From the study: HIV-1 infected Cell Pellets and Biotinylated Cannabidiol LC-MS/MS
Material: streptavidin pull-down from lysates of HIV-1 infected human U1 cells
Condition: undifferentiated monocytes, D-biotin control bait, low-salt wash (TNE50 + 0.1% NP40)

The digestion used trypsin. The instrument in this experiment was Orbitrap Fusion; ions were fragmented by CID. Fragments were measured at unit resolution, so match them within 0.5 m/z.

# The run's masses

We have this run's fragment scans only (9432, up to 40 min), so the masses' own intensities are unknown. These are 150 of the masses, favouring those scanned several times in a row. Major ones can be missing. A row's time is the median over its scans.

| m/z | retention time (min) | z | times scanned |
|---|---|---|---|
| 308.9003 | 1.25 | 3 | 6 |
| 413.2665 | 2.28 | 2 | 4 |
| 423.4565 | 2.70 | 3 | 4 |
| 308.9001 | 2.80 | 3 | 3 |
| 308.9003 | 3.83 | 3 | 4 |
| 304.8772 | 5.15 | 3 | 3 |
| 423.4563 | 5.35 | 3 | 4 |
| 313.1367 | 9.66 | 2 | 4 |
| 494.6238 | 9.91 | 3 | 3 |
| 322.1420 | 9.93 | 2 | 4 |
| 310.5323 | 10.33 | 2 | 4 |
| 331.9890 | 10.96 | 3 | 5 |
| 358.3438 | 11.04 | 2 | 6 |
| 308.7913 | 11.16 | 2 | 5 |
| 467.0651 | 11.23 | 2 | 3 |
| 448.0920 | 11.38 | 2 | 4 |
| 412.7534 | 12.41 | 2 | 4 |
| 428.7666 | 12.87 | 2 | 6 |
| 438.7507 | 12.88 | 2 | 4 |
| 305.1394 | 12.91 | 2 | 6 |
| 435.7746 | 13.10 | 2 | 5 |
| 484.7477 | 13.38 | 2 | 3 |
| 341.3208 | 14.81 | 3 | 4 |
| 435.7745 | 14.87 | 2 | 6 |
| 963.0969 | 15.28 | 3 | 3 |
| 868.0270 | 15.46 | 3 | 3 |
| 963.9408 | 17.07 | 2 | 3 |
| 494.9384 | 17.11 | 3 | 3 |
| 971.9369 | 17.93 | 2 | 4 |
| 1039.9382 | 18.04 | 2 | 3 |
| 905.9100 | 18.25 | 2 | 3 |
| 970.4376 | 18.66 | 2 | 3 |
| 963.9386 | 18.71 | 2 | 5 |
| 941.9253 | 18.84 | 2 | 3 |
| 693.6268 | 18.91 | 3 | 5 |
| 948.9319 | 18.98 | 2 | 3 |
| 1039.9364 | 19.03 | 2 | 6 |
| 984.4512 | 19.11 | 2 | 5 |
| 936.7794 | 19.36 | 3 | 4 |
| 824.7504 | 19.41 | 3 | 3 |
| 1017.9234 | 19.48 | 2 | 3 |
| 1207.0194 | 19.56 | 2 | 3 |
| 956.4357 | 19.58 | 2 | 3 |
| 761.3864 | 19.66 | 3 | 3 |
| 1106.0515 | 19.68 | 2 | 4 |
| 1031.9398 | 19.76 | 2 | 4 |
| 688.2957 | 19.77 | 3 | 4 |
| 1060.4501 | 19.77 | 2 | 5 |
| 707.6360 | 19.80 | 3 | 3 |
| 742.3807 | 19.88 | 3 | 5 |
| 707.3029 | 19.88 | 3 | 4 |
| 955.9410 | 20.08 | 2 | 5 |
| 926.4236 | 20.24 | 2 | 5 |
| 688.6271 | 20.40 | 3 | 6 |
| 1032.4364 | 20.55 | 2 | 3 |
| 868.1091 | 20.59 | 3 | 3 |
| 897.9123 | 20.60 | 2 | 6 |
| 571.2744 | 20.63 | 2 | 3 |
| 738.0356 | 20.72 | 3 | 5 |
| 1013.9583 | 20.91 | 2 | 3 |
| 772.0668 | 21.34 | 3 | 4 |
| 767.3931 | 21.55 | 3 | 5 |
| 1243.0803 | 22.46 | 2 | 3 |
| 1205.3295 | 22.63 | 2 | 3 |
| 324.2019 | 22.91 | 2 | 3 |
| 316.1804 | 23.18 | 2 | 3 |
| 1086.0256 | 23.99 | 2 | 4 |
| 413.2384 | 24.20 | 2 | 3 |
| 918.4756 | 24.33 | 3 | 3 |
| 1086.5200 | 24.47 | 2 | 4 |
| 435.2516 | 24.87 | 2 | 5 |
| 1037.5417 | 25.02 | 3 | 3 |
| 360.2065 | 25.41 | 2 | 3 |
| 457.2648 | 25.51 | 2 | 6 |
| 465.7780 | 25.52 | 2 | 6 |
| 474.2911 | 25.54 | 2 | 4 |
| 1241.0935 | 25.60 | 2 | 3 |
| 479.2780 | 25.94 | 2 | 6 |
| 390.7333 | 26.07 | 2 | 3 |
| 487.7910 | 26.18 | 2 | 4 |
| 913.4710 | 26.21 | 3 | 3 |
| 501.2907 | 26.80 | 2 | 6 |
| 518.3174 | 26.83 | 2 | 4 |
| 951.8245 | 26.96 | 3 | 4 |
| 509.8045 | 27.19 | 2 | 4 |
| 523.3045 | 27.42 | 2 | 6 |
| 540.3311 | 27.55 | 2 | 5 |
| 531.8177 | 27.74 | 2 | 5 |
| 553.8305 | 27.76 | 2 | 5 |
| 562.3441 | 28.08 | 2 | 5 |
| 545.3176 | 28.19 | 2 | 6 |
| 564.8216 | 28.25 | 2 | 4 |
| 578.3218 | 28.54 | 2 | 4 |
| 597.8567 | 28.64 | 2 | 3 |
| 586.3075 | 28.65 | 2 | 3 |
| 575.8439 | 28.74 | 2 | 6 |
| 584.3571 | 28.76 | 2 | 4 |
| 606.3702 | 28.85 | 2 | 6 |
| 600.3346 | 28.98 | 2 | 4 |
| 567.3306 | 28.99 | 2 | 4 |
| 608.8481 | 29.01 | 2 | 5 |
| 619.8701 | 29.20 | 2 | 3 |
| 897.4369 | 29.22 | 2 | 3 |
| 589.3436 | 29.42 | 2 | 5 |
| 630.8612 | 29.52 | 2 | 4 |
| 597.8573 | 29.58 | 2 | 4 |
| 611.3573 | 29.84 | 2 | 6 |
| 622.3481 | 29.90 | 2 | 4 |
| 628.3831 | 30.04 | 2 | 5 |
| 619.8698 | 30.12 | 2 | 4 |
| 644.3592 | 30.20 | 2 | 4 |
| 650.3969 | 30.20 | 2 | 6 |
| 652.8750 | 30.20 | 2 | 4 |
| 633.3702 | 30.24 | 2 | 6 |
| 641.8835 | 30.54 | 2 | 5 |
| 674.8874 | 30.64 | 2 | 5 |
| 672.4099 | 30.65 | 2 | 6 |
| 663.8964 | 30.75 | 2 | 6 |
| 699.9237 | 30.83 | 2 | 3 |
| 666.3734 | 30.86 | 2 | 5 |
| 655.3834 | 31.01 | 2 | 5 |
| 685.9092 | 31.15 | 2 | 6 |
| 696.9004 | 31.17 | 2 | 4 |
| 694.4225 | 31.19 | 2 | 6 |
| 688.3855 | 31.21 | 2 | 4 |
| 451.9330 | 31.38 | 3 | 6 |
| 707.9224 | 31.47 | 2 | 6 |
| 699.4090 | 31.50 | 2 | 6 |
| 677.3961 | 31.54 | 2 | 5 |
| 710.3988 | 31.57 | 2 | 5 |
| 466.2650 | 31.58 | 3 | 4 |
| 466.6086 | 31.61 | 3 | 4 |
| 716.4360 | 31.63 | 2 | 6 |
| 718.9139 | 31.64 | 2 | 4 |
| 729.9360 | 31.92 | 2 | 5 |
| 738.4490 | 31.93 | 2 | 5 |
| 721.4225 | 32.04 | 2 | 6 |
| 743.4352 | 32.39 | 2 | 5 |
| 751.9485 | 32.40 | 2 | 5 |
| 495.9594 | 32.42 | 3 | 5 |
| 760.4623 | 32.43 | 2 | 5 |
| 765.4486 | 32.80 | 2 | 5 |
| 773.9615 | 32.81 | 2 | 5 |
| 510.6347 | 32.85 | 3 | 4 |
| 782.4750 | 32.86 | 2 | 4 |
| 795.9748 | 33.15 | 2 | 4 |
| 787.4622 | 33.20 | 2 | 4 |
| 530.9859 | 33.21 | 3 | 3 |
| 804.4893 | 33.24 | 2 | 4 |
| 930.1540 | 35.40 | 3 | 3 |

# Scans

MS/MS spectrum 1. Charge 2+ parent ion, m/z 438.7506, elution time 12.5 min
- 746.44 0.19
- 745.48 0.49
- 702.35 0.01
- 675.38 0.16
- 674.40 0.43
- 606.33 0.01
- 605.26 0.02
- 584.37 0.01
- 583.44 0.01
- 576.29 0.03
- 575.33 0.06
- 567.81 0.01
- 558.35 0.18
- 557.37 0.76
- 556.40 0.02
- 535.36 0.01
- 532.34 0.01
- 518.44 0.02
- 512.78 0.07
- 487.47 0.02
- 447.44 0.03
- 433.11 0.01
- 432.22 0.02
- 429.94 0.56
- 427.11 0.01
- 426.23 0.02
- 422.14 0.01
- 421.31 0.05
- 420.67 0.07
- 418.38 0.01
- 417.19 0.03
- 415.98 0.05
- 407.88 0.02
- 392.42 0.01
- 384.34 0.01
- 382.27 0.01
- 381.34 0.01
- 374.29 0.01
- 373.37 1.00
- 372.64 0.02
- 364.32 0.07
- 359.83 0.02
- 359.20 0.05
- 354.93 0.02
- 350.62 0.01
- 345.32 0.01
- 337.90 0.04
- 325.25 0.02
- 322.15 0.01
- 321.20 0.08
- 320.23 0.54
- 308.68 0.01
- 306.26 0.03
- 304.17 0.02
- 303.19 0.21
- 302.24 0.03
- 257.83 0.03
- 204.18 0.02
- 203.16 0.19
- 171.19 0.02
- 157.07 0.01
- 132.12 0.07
Peaks accounted for: y1 at 132.12, y2 at 203.16, b2-NH3 at 303.19, b2 at 320.23, b7++ at 373.37, precursor-H2O++ at 429.94, y6 at 557.37, y6 13C at 558.35, b5 at 575.33, b5 13C at 576.29, b6 at 674.40, b6 13C at 675.38, b7 at 745.48, b7 13C at 746.44
Sequence: YRPGTVAL - 0.98
From: Histone H3.3 (H3-3A, P84243) (or a close relative)

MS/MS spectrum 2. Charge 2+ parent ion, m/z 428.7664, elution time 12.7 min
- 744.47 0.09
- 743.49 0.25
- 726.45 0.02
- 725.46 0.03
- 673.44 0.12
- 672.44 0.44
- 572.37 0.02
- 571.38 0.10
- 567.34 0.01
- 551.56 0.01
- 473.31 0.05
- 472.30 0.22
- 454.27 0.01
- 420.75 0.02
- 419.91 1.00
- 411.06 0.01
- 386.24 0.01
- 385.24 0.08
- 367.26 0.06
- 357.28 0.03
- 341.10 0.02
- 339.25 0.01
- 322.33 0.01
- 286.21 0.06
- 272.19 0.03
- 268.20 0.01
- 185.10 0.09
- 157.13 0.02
Peaks accounted for: y1-H2O at 157.13, y2 at 272.19, a3 at 286.21, a4 at 357.28, precursor-H2O++ at 419.91, y4 or b5 at 472.30, b6-H2O at 567.34
Sequence: VTIASLPR - 0.65; or something unlisted - 0.35
From: Inositol 1,4,5-triphosphate receptor associated 2 (IRAG2, Q12912), if the peptide is right

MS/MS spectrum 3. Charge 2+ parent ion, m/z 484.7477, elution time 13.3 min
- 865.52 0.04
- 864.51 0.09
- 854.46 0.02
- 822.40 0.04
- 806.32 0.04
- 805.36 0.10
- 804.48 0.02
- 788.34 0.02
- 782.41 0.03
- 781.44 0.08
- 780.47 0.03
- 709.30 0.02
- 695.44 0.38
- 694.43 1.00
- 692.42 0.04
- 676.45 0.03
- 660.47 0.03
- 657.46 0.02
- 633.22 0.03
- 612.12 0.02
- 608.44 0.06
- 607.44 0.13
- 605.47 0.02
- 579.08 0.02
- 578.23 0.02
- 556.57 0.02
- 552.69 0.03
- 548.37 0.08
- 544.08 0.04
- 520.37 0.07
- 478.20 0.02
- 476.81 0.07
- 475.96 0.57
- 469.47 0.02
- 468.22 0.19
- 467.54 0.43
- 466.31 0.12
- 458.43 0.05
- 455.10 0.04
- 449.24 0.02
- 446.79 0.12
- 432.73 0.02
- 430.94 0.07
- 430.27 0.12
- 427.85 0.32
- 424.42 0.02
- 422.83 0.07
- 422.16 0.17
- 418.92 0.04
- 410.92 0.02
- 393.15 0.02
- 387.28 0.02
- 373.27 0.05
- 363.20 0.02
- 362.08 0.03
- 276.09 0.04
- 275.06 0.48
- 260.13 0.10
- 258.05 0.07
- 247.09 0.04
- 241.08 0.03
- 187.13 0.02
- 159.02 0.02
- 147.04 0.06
Peaks accounted for: y1 at 147.04, a2 at 247.09, b2-NH3 at 258.05, y2 at 260.13, b2 at 275.06, b3 at 362.08, y3 at 373.27, y7++ at 427.85, b4 at 449.24, precursor-H2O++ at 475.96, y4 at 520.37, b5-H2O at 578.23, y5 at 607.44, y5 13C at 608.44, y6-H2O at 676.45, y6 at 694.43, y6 13C at 695.44, b6 at 709.30, b7-NH3 at 805.36, b7-NH3 13C at 806.32, b7 at 822.40
Sequence: NC(cam)SSFLIK - 0.99
From: Large ribosomal subunit protein eL28 (RPL28, P46779)

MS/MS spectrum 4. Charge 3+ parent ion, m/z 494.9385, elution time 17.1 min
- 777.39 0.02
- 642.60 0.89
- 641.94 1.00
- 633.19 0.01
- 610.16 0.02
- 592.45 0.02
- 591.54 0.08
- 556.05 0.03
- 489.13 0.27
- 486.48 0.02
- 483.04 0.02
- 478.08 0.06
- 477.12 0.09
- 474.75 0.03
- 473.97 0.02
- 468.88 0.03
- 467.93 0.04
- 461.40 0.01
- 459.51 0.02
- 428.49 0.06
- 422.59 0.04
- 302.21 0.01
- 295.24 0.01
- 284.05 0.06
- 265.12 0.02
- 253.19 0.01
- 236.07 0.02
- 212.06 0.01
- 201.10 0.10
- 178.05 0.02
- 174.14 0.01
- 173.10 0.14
Peaks accounted for: a2 at 173.10, b2 at 201.10, y11+++ at 428.49, precursor-H2O+++ at 489.13, y9++ at 556.05, y10++ at 591.54, y11++ at 641.94
Sequence: TVTAM(ox)DVVYALKR - 0.90
From: Histone H4 (H4C1, P62805)

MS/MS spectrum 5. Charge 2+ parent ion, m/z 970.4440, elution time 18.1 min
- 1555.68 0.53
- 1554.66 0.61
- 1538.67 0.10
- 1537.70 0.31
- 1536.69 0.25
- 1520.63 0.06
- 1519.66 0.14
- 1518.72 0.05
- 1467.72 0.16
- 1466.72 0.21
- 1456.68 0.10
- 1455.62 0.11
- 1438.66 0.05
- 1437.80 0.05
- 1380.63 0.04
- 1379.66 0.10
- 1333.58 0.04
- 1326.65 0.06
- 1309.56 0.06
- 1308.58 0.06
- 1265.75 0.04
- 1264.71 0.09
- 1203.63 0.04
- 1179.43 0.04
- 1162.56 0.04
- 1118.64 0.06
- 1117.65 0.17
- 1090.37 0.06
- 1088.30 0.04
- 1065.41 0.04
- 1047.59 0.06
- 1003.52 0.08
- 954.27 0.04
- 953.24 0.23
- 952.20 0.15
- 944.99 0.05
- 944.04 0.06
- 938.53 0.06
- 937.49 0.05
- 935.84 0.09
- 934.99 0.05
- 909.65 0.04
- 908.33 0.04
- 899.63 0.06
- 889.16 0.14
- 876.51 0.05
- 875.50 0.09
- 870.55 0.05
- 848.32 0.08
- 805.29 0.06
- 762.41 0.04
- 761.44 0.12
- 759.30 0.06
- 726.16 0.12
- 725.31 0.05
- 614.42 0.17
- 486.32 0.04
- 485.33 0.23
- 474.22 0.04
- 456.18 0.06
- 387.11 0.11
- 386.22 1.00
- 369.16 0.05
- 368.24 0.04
Peaks accounted for: y3-H2O at 368.24, y3-NH3 at 369.16, y3 at 386.22, y3 13C at 387.11, b5-H2O at 456.18, b5 at 474.22, y4 at 485.33, y4 13C at 486.32, y5 at 614.42, y6 at 761.44, y6 13C at 762.41, b8-H2O at 805.29, y15++ at 870.55, y7 at 875.50, y7 13C at 876.51, b9 at 937.49, y8 at 1003.52, b10-H2O at 1047.59, b10 at 1065.41, y9 at 1117.65, y9 13C at 1118.64, b11-NH3 at 1162.56, b11 at 1179.43, y10 at 1264.71, y10 13C at 1265.75, b12-H2O at 1308.58, b12-NH3 at 1309.56, b12 at 1326.65, y11 at 1379.66, y11 13C at 1380.63, b13 at 1455.62, b13 13C at 1456.68, y12 at 1466.72, y12 13C at 1467.72, b14-H2O at 1536.69, b14-NH3 at 1537.70, b14-NH3 13C at 1538.67, b14 at 1554.66, b14 13C at 1555.68
Sequence: EASSVSDFNQNFEVPNR - 0.99
From: Myeloid cell nuclear differentiation antigen (MNDA, P41218)

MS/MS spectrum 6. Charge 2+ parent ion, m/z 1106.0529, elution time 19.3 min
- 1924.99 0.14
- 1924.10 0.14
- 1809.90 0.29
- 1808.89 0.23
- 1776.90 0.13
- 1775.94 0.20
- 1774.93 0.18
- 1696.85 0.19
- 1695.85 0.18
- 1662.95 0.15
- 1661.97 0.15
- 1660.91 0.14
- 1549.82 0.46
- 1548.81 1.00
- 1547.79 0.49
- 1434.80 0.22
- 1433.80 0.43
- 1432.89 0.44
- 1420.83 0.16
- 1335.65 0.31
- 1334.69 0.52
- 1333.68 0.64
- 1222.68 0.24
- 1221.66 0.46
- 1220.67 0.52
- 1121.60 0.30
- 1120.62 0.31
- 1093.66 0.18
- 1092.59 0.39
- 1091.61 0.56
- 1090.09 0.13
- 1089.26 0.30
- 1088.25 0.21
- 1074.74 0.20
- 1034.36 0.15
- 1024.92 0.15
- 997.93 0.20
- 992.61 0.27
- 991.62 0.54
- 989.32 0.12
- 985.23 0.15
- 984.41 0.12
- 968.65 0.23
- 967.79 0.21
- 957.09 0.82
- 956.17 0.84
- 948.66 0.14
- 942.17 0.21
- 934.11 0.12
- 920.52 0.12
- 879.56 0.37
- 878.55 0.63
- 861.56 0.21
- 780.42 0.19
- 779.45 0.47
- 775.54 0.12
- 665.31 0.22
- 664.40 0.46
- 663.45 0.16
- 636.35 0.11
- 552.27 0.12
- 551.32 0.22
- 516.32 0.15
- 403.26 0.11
Peaks accounted for: y4 at 403.26, y5 at 516.32, b5 at 551.32, a6 at 636.35, y6 at 663.45, b6 at 664.40, b6 13C at 665.31, b7 at 779.45, b7 13C at 780.42, b8-NH3 at 861.56, b8 at 878.55, b8 13C at 879.56, y8 at 920.52, b9 at 991.62, b9 13C at 992.61, y10 at 1091.61, y10 13C at 1092.59, b10 at 1120.62, y11 at 1220.67, y11 13C at 1221.66, y12 at 1333.68, y12 13C at 1334.69, b13 at 1420.83, y13 at 1432.89, y13 13C at 1433.80, y14 at 1547.79, b14 at 1548.81, b14 13C at 1549.82, y15 at 1660.91, y15 13C at 1661.97, b15 at 1695.85, b15 13C at 1696.85, y16 at 1774.93, y16 13C at 1775.94, b16 at 1808.89, b16 13C at 1809.90
Sequence: LGEHNIDVLEGNEQFINAAK - 0.99
From: Trypsin (P00761, Sus scrofa), a common contaminant

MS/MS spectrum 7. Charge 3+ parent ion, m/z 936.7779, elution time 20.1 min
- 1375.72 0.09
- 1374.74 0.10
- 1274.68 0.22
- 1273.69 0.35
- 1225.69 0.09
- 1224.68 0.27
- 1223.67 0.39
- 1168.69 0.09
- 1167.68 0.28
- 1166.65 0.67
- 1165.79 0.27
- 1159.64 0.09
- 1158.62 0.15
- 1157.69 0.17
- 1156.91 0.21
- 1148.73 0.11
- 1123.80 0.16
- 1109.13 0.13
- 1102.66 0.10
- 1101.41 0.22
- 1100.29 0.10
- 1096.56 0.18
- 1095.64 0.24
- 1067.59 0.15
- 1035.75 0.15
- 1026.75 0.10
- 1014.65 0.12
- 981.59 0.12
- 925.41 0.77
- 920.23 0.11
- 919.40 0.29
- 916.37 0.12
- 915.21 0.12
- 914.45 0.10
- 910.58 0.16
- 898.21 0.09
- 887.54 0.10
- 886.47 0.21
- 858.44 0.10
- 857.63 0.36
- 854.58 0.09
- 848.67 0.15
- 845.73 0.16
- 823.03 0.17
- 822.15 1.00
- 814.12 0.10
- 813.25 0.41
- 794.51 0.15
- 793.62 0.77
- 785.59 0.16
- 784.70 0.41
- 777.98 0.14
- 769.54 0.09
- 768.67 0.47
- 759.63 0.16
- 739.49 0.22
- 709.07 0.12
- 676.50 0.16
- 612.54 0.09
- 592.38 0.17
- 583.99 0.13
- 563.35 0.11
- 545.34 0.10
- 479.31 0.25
Peaks accounted for: y4 at 479.31, b6-H2O at 545.34, b6 at 563.35, b12++ at 583.99, y5 at 592.38, b13++ at 612.54, b7 at 676.50, b15-H2O++ at 709.07, y6 at 739.49, b16-H2O++ at 759.63, b16++ at 768.67, y14++ at 793.62, y15++ at 822.15, b18++ at 854.58, y16++ at 857.63, y7 at 886.47, y7 13C at 887.54, b19++ at 898.21, b9 at 910.58, y17++ at 914.45, b10 at 981.59, y8 at 1014.65, b21++ at 1035.75, b11 at 1095.64, b11 13C at 1096.56, b22++ at 1109.13, y21++ at 1123.80, y10 at 1158.62, y10 13C at 1159.64, b23++ at 1165.79, b12 at 1166.65, b12 13C at 1167.68, b13 at 1223.67, b13 13C at 1224.68, y11 at 1273.69, y11 13C at 1274.68, y12 at 1374.74, y12 13C at 1375.72
Sequence: HTGPGILSM(ox)ANAGPNTN(deam)GSQFFIC(cam)TAK - 0.95
From: Peptidyl-prolyl cis-trans isomerase A (PPIA, P62937)

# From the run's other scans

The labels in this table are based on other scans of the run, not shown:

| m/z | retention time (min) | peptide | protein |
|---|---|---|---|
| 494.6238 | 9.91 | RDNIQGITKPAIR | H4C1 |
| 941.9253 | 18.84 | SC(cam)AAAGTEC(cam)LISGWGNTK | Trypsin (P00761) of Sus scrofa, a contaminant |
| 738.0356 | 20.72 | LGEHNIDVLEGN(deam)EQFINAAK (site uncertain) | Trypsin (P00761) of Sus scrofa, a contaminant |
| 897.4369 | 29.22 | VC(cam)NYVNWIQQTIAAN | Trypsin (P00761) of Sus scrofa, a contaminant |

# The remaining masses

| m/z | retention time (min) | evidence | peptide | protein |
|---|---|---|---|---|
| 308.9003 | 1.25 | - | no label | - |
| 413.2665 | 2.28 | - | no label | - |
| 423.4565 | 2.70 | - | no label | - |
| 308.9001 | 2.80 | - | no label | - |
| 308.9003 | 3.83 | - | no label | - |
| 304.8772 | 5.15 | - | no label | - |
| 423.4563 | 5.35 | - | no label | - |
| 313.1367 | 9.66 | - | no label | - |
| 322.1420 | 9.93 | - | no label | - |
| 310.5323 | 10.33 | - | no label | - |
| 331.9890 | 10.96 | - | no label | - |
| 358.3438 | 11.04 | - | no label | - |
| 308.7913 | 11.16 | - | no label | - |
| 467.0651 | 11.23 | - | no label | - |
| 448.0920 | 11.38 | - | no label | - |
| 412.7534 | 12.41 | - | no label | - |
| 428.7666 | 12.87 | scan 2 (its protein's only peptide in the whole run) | VTIASLPR (uncertain) | IRAG2, if the peptide is right (rests on one peptide) |
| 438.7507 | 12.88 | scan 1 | YRPGTVAL | H3-3A (or a close relative) |
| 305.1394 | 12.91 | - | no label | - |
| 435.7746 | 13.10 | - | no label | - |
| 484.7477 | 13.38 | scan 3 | NC(cam)SSFLIK | RPL28 |
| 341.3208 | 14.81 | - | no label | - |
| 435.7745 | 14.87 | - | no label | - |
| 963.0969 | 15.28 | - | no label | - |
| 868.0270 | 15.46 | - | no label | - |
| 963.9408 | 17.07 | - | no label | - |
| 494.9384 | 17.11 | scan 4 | TVTAM(ox)DVVYALKR | H4C1 |
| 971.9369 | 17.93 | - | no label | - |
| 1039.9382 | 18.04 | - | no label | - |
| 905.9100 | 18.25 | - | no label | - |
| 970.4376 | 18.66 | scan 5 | EASSVSDFNQNFEVPNR | MNDA |
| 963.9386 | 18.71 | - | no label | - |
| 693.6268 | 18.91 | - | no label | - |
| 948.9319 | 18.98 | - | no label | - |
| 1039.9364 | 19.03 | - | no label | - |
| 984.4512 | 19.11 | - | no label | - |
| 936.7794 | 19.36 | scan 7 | HTGPGILSM(ox)ANAGPNTN(deam)GSQFFIC(cam)TAK | PPIA |
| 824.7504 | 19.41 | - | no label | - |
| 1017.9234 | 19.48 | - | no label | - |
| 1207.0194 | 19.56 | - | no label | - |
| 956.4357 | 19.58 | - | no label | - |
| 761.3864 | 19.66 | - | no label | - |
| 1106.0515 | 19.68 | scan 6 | LGEHNIDVLEGNEQFINAAK | Trypsin (P00761) of Sus scrofa, a contaminant |
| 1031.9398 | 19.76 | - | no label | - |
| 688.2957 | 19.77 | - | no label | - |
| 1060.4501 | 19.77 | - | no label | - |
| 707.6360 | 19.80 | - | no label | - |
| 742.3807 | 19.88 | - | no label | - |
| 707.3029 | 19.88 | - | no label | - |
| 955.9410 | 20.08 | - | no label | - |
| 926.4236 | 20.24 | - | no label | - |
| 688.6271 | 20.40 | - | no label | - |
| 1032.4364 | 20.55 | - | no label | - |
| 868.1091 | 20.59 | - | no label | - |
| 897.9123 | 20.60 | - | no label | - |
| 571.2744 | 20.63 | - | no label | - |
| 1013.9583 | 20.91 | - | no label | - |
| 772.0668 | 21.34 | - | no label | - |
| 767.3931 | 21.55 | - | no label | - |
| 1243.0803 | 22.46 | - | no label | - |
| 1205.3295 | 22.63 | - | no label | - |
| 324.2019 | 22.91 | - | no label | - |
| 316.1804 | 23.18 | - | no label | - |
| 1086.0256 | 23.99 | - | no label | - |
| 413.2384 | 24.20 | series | probably a PEG-type polymer or detergent, in a series 44.026 Da apart in neutral mass | - |
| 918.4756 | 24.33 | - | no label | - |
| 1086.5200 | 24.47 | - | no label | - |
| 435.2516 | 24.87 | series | probably a PEG-type polymer or detergent, in a series 44.026 Da apart in neutral mass | - |
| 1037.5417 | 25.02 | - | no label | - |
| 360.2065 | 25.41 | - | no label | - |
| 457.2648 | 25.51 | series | probably a PEG-type polymer or detergent, in a series 44.026 Da apart in neutral mass | - |
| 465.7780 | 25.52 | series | probably a PEG-type polymer or detergent, in a series 44.026 Da apart in neutral mass | - |
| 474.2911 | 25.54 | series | probably a PEG-type polymer or detergent, in a series 44.026 Da apart in neutral mass | - |
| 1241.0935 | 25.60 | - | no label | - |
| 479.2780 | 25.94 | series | probably a PEG-type polymer or detergent, in a series 44.026 Da apart in neutral mass | - |
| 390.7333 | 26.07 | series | probably a PEG-type polymer or detergent, in a series 44.026 Da apart in neutral mass | - |
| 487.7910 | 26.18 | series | probably a PEG-type polymer or detergent, in a series 44.026 Da apart in neutral mass | - |
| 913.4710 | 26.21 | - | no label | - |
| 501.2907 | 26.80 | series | probably a PEG-type polymer or detergent, in a series 44.026 Da apart in neutral mass | - |
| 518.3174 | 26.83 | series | probably a PEG-type polymer or detergent, in a series 44.026 Da apart in neutral mass | - |
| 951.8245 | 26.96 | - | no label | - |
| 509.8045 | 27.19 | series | probably a PEG-type polymer or detergent, in a series 44.026 Da apart in neutral mass | - |
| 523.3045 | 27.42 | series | probably a PEG-type polymer or detergent, in a series 44.026 Da apart in neutral mass | - |
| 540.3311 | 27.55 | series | probably a PEG-type polymer or detergent, in a series 44.026 Da apart in neutral mass | - |
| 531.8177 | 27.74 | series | probably a PEG-type polymer or detergent, in a series 44.026 Da apart in neutral mass | - |
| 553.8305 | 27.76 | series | probably a PEG-type polymer or detergent, in a series 44.026 Da apart in neutral mass | - |
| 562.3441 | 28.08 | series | probably a PEG-type polymer or detergent, in a series 44.026 Da apart in neutral mass | - |
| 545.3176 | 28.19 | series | probably a PEG-type polymer or detergent, in a series 44.026 Da apart in neutral mass | - |
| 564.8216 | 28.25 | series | probably a PEG-type polymer or detergent, in a series 44.026 Da apart in neutral mass | - |
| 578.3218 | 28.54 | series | probably a PEG-type polymer or detergent, in a series 44.026 Da apart in neutral mass | - |
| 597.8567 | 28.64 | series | probably a PEG-type polymer or detergent, in a series 44.026 Da apart in neutral mass | - |
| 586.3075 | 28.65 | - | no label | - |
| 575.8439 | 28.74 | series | probably a PEG-type polymer or detergent, in a series 44.026 Da apart in neutral mass | - |
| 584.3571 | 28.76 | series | probably a PEG-type polymer or detergent, in a series 44.026 Da apart in neutral mass | - |
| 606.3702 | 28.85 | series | probably a PEG-type polymer or detergent, in a series 44.026 Da apart in neutral mass | - |
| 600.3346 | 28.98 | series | probably a PEG-type polymer or detergent, in a series 44.026 Da apart in neutral mass | - |
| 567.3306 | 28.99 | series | probably a PEG-type polymer or detergent, in a series 44.026 Da apart in neutral mass | - |
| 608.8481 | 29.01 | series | probably a PEG-type polymer or detergent, in a series 44.026 Da apart in neutral mass | - |
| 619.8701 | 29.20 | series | probably a PEG-type polymer or detergent, in a series 44.026 Da apart in neutral mass | - |
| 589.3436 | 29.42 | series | probably a PEG-type polymer or detergent, in a series 44.026 Da apart in neutral mass | - |
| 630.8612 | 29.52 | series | probably a PEG-type polymer or detergent, in a series 44.026 Da apart in neutral mass | - |
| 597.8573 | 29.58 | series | probably a PEG-type polymer or detergent, in a series 44.026 Da apart in neutral mass | - |
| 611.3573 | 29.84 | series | probably a PEG-type polymer or detergent, in a series 44.026 Da apart in neutral mass | - |
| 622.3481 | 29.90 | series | probably a PEG-type polymer or detergent, in a series 44.026 Da apart in neutral mass | - |
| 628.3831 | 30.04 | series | probably a PEG-type polymer or detergent, in a series 44.026 Da apart in neutral mass | - |
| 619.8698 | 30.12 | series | probably a PEG-type polymer or detergent, in a series 44.026 Da apart in neutral mass | - |
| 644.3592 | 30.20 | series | probably a PEG-type polymer or detergent, in a series 44.026 Da apart in neutral mass | - |
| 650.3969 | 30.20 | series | probably a PEG-type polymer or detergent, in a series 44.026 Da apart in neutral mass | - |
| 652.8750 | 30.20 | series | probably a PEG-type polymer or detergent, in a series 44.026 Da apart in neutral mass | - |
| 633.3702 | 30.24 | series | probably a PEG-type polymer or detergent, in a series 44.026 Da apart in neutral mass | - |
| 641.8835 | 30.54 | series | probably a PEG-type polymer or detergent, in a series 44.026 Da apart in neutral mass | - |
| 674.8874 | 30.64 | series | probably a PEG-type polymer or detergent, in a series 44.026 Da apart in neutral mass | - |
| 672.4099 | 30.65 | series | probably a PEG-type polymer or detergent, in a series 44.026 Da apart in neutral mass | - |
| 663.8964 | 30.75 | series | probably a PEG-type polymer or detergent, in a series 44.026 Da apart in neutral mass | - |
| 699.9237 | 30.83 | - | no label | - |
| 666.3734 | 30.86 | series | probably a PEG-type polymer or detergent, in a series 44.026 Da apart in neutral mass | - |
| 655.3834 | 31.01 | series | probably a PEG-type polymer or detergent, in a series 44.026 Da apart in neutral mass | - |
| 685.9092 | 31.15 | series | probably a PEG-type polymer or detergent, in a series 44.026 Da apart in neutral mass | - |
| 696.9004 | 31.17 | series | probably a PEG-type polymer or detergent, in a series 44.026 Da apart in neutral mass | - |
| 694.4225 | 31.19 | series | probably a PEG-type polymer or detergent, in a series 44.026 Da apart in neutral mass | - |
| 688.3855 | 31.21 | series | probably a PEG-type polymer or detergent, in a series 44.026 Da apart in neutral mass | - |
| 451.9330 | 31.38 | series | probably a PEG-type polymer or detergent, in a series 44.026 Da apart in neutral mass | - |
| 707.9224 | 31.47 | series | probably a PEG-type polymer or detergent, in a series 44.026 Da apart in neutral mass | - |
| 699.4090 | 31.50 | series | probably a PEG-type polymer or detergent, in a series 44.026 Da apart in neutral mass | - |
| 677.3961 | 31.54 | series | probably a PEG-type polymer or detergent, in a series 44.026 Da apart in neutral mass | - |
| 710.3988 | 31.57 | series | probably a PEG-type polymer or detergent, in a series 44.026 Da apart in neutral mass | - |
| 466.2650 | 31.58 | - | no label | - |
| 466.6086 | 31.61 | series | probably a PEG-type polymer or detergent, in a series 44.026 Da apart in neutral mass | - |
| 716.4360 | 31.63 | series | probably a PEG-type polymer or detergent, in a series 44.026 Da apart in neutral mass | - |
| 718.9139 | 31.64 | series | probably a PEG-type polymer or detergent, in a series 44.026 Da apart in neutral mass | - |
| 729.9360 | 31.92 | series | probably a PEG-type polymer or detergent, in a series 44.026 Da apart in neutral mass | - |
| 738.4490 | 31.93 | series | probably a PEG-type polymer or detergent, in a series 44.026 Da apart in neutral mass | - |
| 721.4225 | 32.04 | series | probably a PEG-type polymer or detergent, in a series 44.026 Da apart in neutral mass | - |
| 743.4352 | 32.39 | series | probably a PEG-type polymer or detergent, in a series 44.026 Da apart in neutral mass | - |
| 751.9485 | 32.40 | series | probably a PEG-type polymer or detergent, in a series 44.026 Da apart in neutral mass | - |
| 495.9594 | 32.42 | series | probably a PEG-type polymer or detergent, in a series 44.026 Da apart in neutral mass | - |
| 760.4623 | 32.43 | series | probably a PEG-type polymer or detergent, in a series 44.026 Da apart in neutral mass | - |
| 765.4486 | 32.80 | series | probably a PEG-type polymer or detergent, in a series 44.026 Da apart in neutral mass | - |
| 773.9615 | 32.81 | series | probably a PEG-type polymer or detergent, in a series 44.026 Da apart in neutral mass | - |
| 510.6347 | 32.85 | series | probably a PEG-type polymer or detergent, in a series 44.026 Da apart in neutral mass | - |
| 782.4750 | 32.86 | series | probably a PEG-type polymer or detergent, in a series 44.026 Da apart in neutral mass | - |
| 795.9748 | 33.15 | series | probably a PEG-type polymer or detergent, in a series 44.026 Da apart in neutral mass | - |
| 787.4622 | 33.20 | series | probably a PEG-type polymer or detergent, in a series 44.026 Da apart in neutral mass | - |
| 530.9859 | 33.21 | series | probably a PEG-type polymer or detergent, in a series 44.026 Da apart in neutral mass | - |
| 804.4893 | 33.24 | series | probably a PEG-type polymer or detergent, in a series 44.026 Da apart in neutral mass | - |
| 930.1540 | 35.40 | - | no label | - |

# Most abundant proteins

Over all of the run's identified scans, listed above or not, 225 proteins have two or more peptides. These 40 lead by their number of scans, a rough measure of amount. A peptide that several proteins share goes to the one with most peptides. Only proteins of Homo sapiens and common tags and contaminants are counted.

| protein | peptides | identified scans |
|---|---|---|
| Trypsin (P00761, Sus scrofa), a common contaminant | 15 | 64 |
| Actin, cytoplasmic 1 (ACTB, P60709) | 34 | 52 |
| Tubulin beta chain (TUBB, P07437) | 30 | 43 |
| ATP synthase F(1) complex subunit alpha, mitochondrial (ATP5F1A, P25705) | 22 | 26 |
| Peptidyl-prolyl cis-trans isomerase A (PPIA, P62937) | 11 | 23 |
| Myosin-9 (MYH9, P35579) | 21 | 22 |
| Large ribosomal subunit protein P2 (RPLP2, P05387) | 15 | 22 |
| Albumin (ALB, P02769, Bos taurus), a common contaminant | 20 | 21 |
| Tubulin alpha-1B chain (TUBA1B, P68363) (or a close relative) | 17 | 21 |
| Histone H2A type 1-D (H2AC7, P20671) (or a close relative) | 13 | 20 |
| Elongation factor 1-alpha 1 (EEF1A1, P68104) (or a close relative) | 13 | 18 |
| Pyruvate kinase PKM (PKM, P14618) | 14 | 17 |
| Large ribosomal subunit protein eL20 (RPL18A, Q02543) | 11 | 17 |
| Histone H2B type 1-D (H2BC5, P58876) (or a close relative) | 10 | 17 |
| Small ribosomal subunit protein eS4, X isoform (RPS4X, P62701) | 15 | 16 |
| Large ribosomal subunit protein uL30 (RPL7, P18124) | 14 | 16 |
| Histone H4 (H4C1, P62805) | 12 | 16 |
| Protein disulfide-isomerase A3 (PDIA3, P30101) | 15 | 15 |
| Large ribosomal subunit protein uL4 (RPL4, P36578) | 14 | 15 |
| Plasminogen (PLG, P00747) | 8 | 15 |
| Endoplasmic reticulum chaperone BiP (HSPA5, P11021) | 14 | 14 |
| Lamin-B1 (LMNB1, P20700) | 13 | 14 |
| Large ribosomal subunit protein uL6 (RPL9, P32969) | 13 | 14 |
| Elongation factor Tu, mitochondrial (TUFM, P49411) | 13 | 14 |
| Coronin-1A (CORO1A, P31146) | 12 | 14 |
| Lysozyme C (LYZ, P61626) | 11 | 14 |
| Small ribosomal subunit protein eS1 (RPS3A, P61247) | 11 | 14 |
| L-lactate dehydrogenase A chain (LDHA, P00338) | 13 | 13 |
| Prolyl 4-hydroxylase subunit alpha-1 (P4HA1, P13674) | 12 | 13 |
| Profilin-1 (PFN1, P07737) | 10 | 13 |
| Histone H1.4 (H1-4, P10412) | 9 | 13 |
| Heat shock protein HSP 90-beta (HSP90AB1, P08238) | 11 | 12 |
| Hemoglobin fetal subunit beta (P02081, Bos taurus), a common contaminant | 9 | 12 |
| Small ribosomal subunit protein uS3 (RPS3, P23396) | 10 | 11 |
| Large ribosomal subunit protein eL6 (RPL6, Q02878) | 9 | 11 |
| Heat shock cognate 71 kDa protein (HSPA8, P11142) | 9 | 11 |
| Heterogeneous nuclear ribonucleoprotein M (HNRNPM, P52272) | 9 | 11 |
| Large ribosomal subunit protein uL2 (RPL8, P62917) | 8 | 11 |
| Small ribosomal subunit protein uS13 (RPS18, P62269) | 10 | 10 |
| Myeloid cell nuclear differentiation antigen (MNDA, P41218) | 9 | 10 |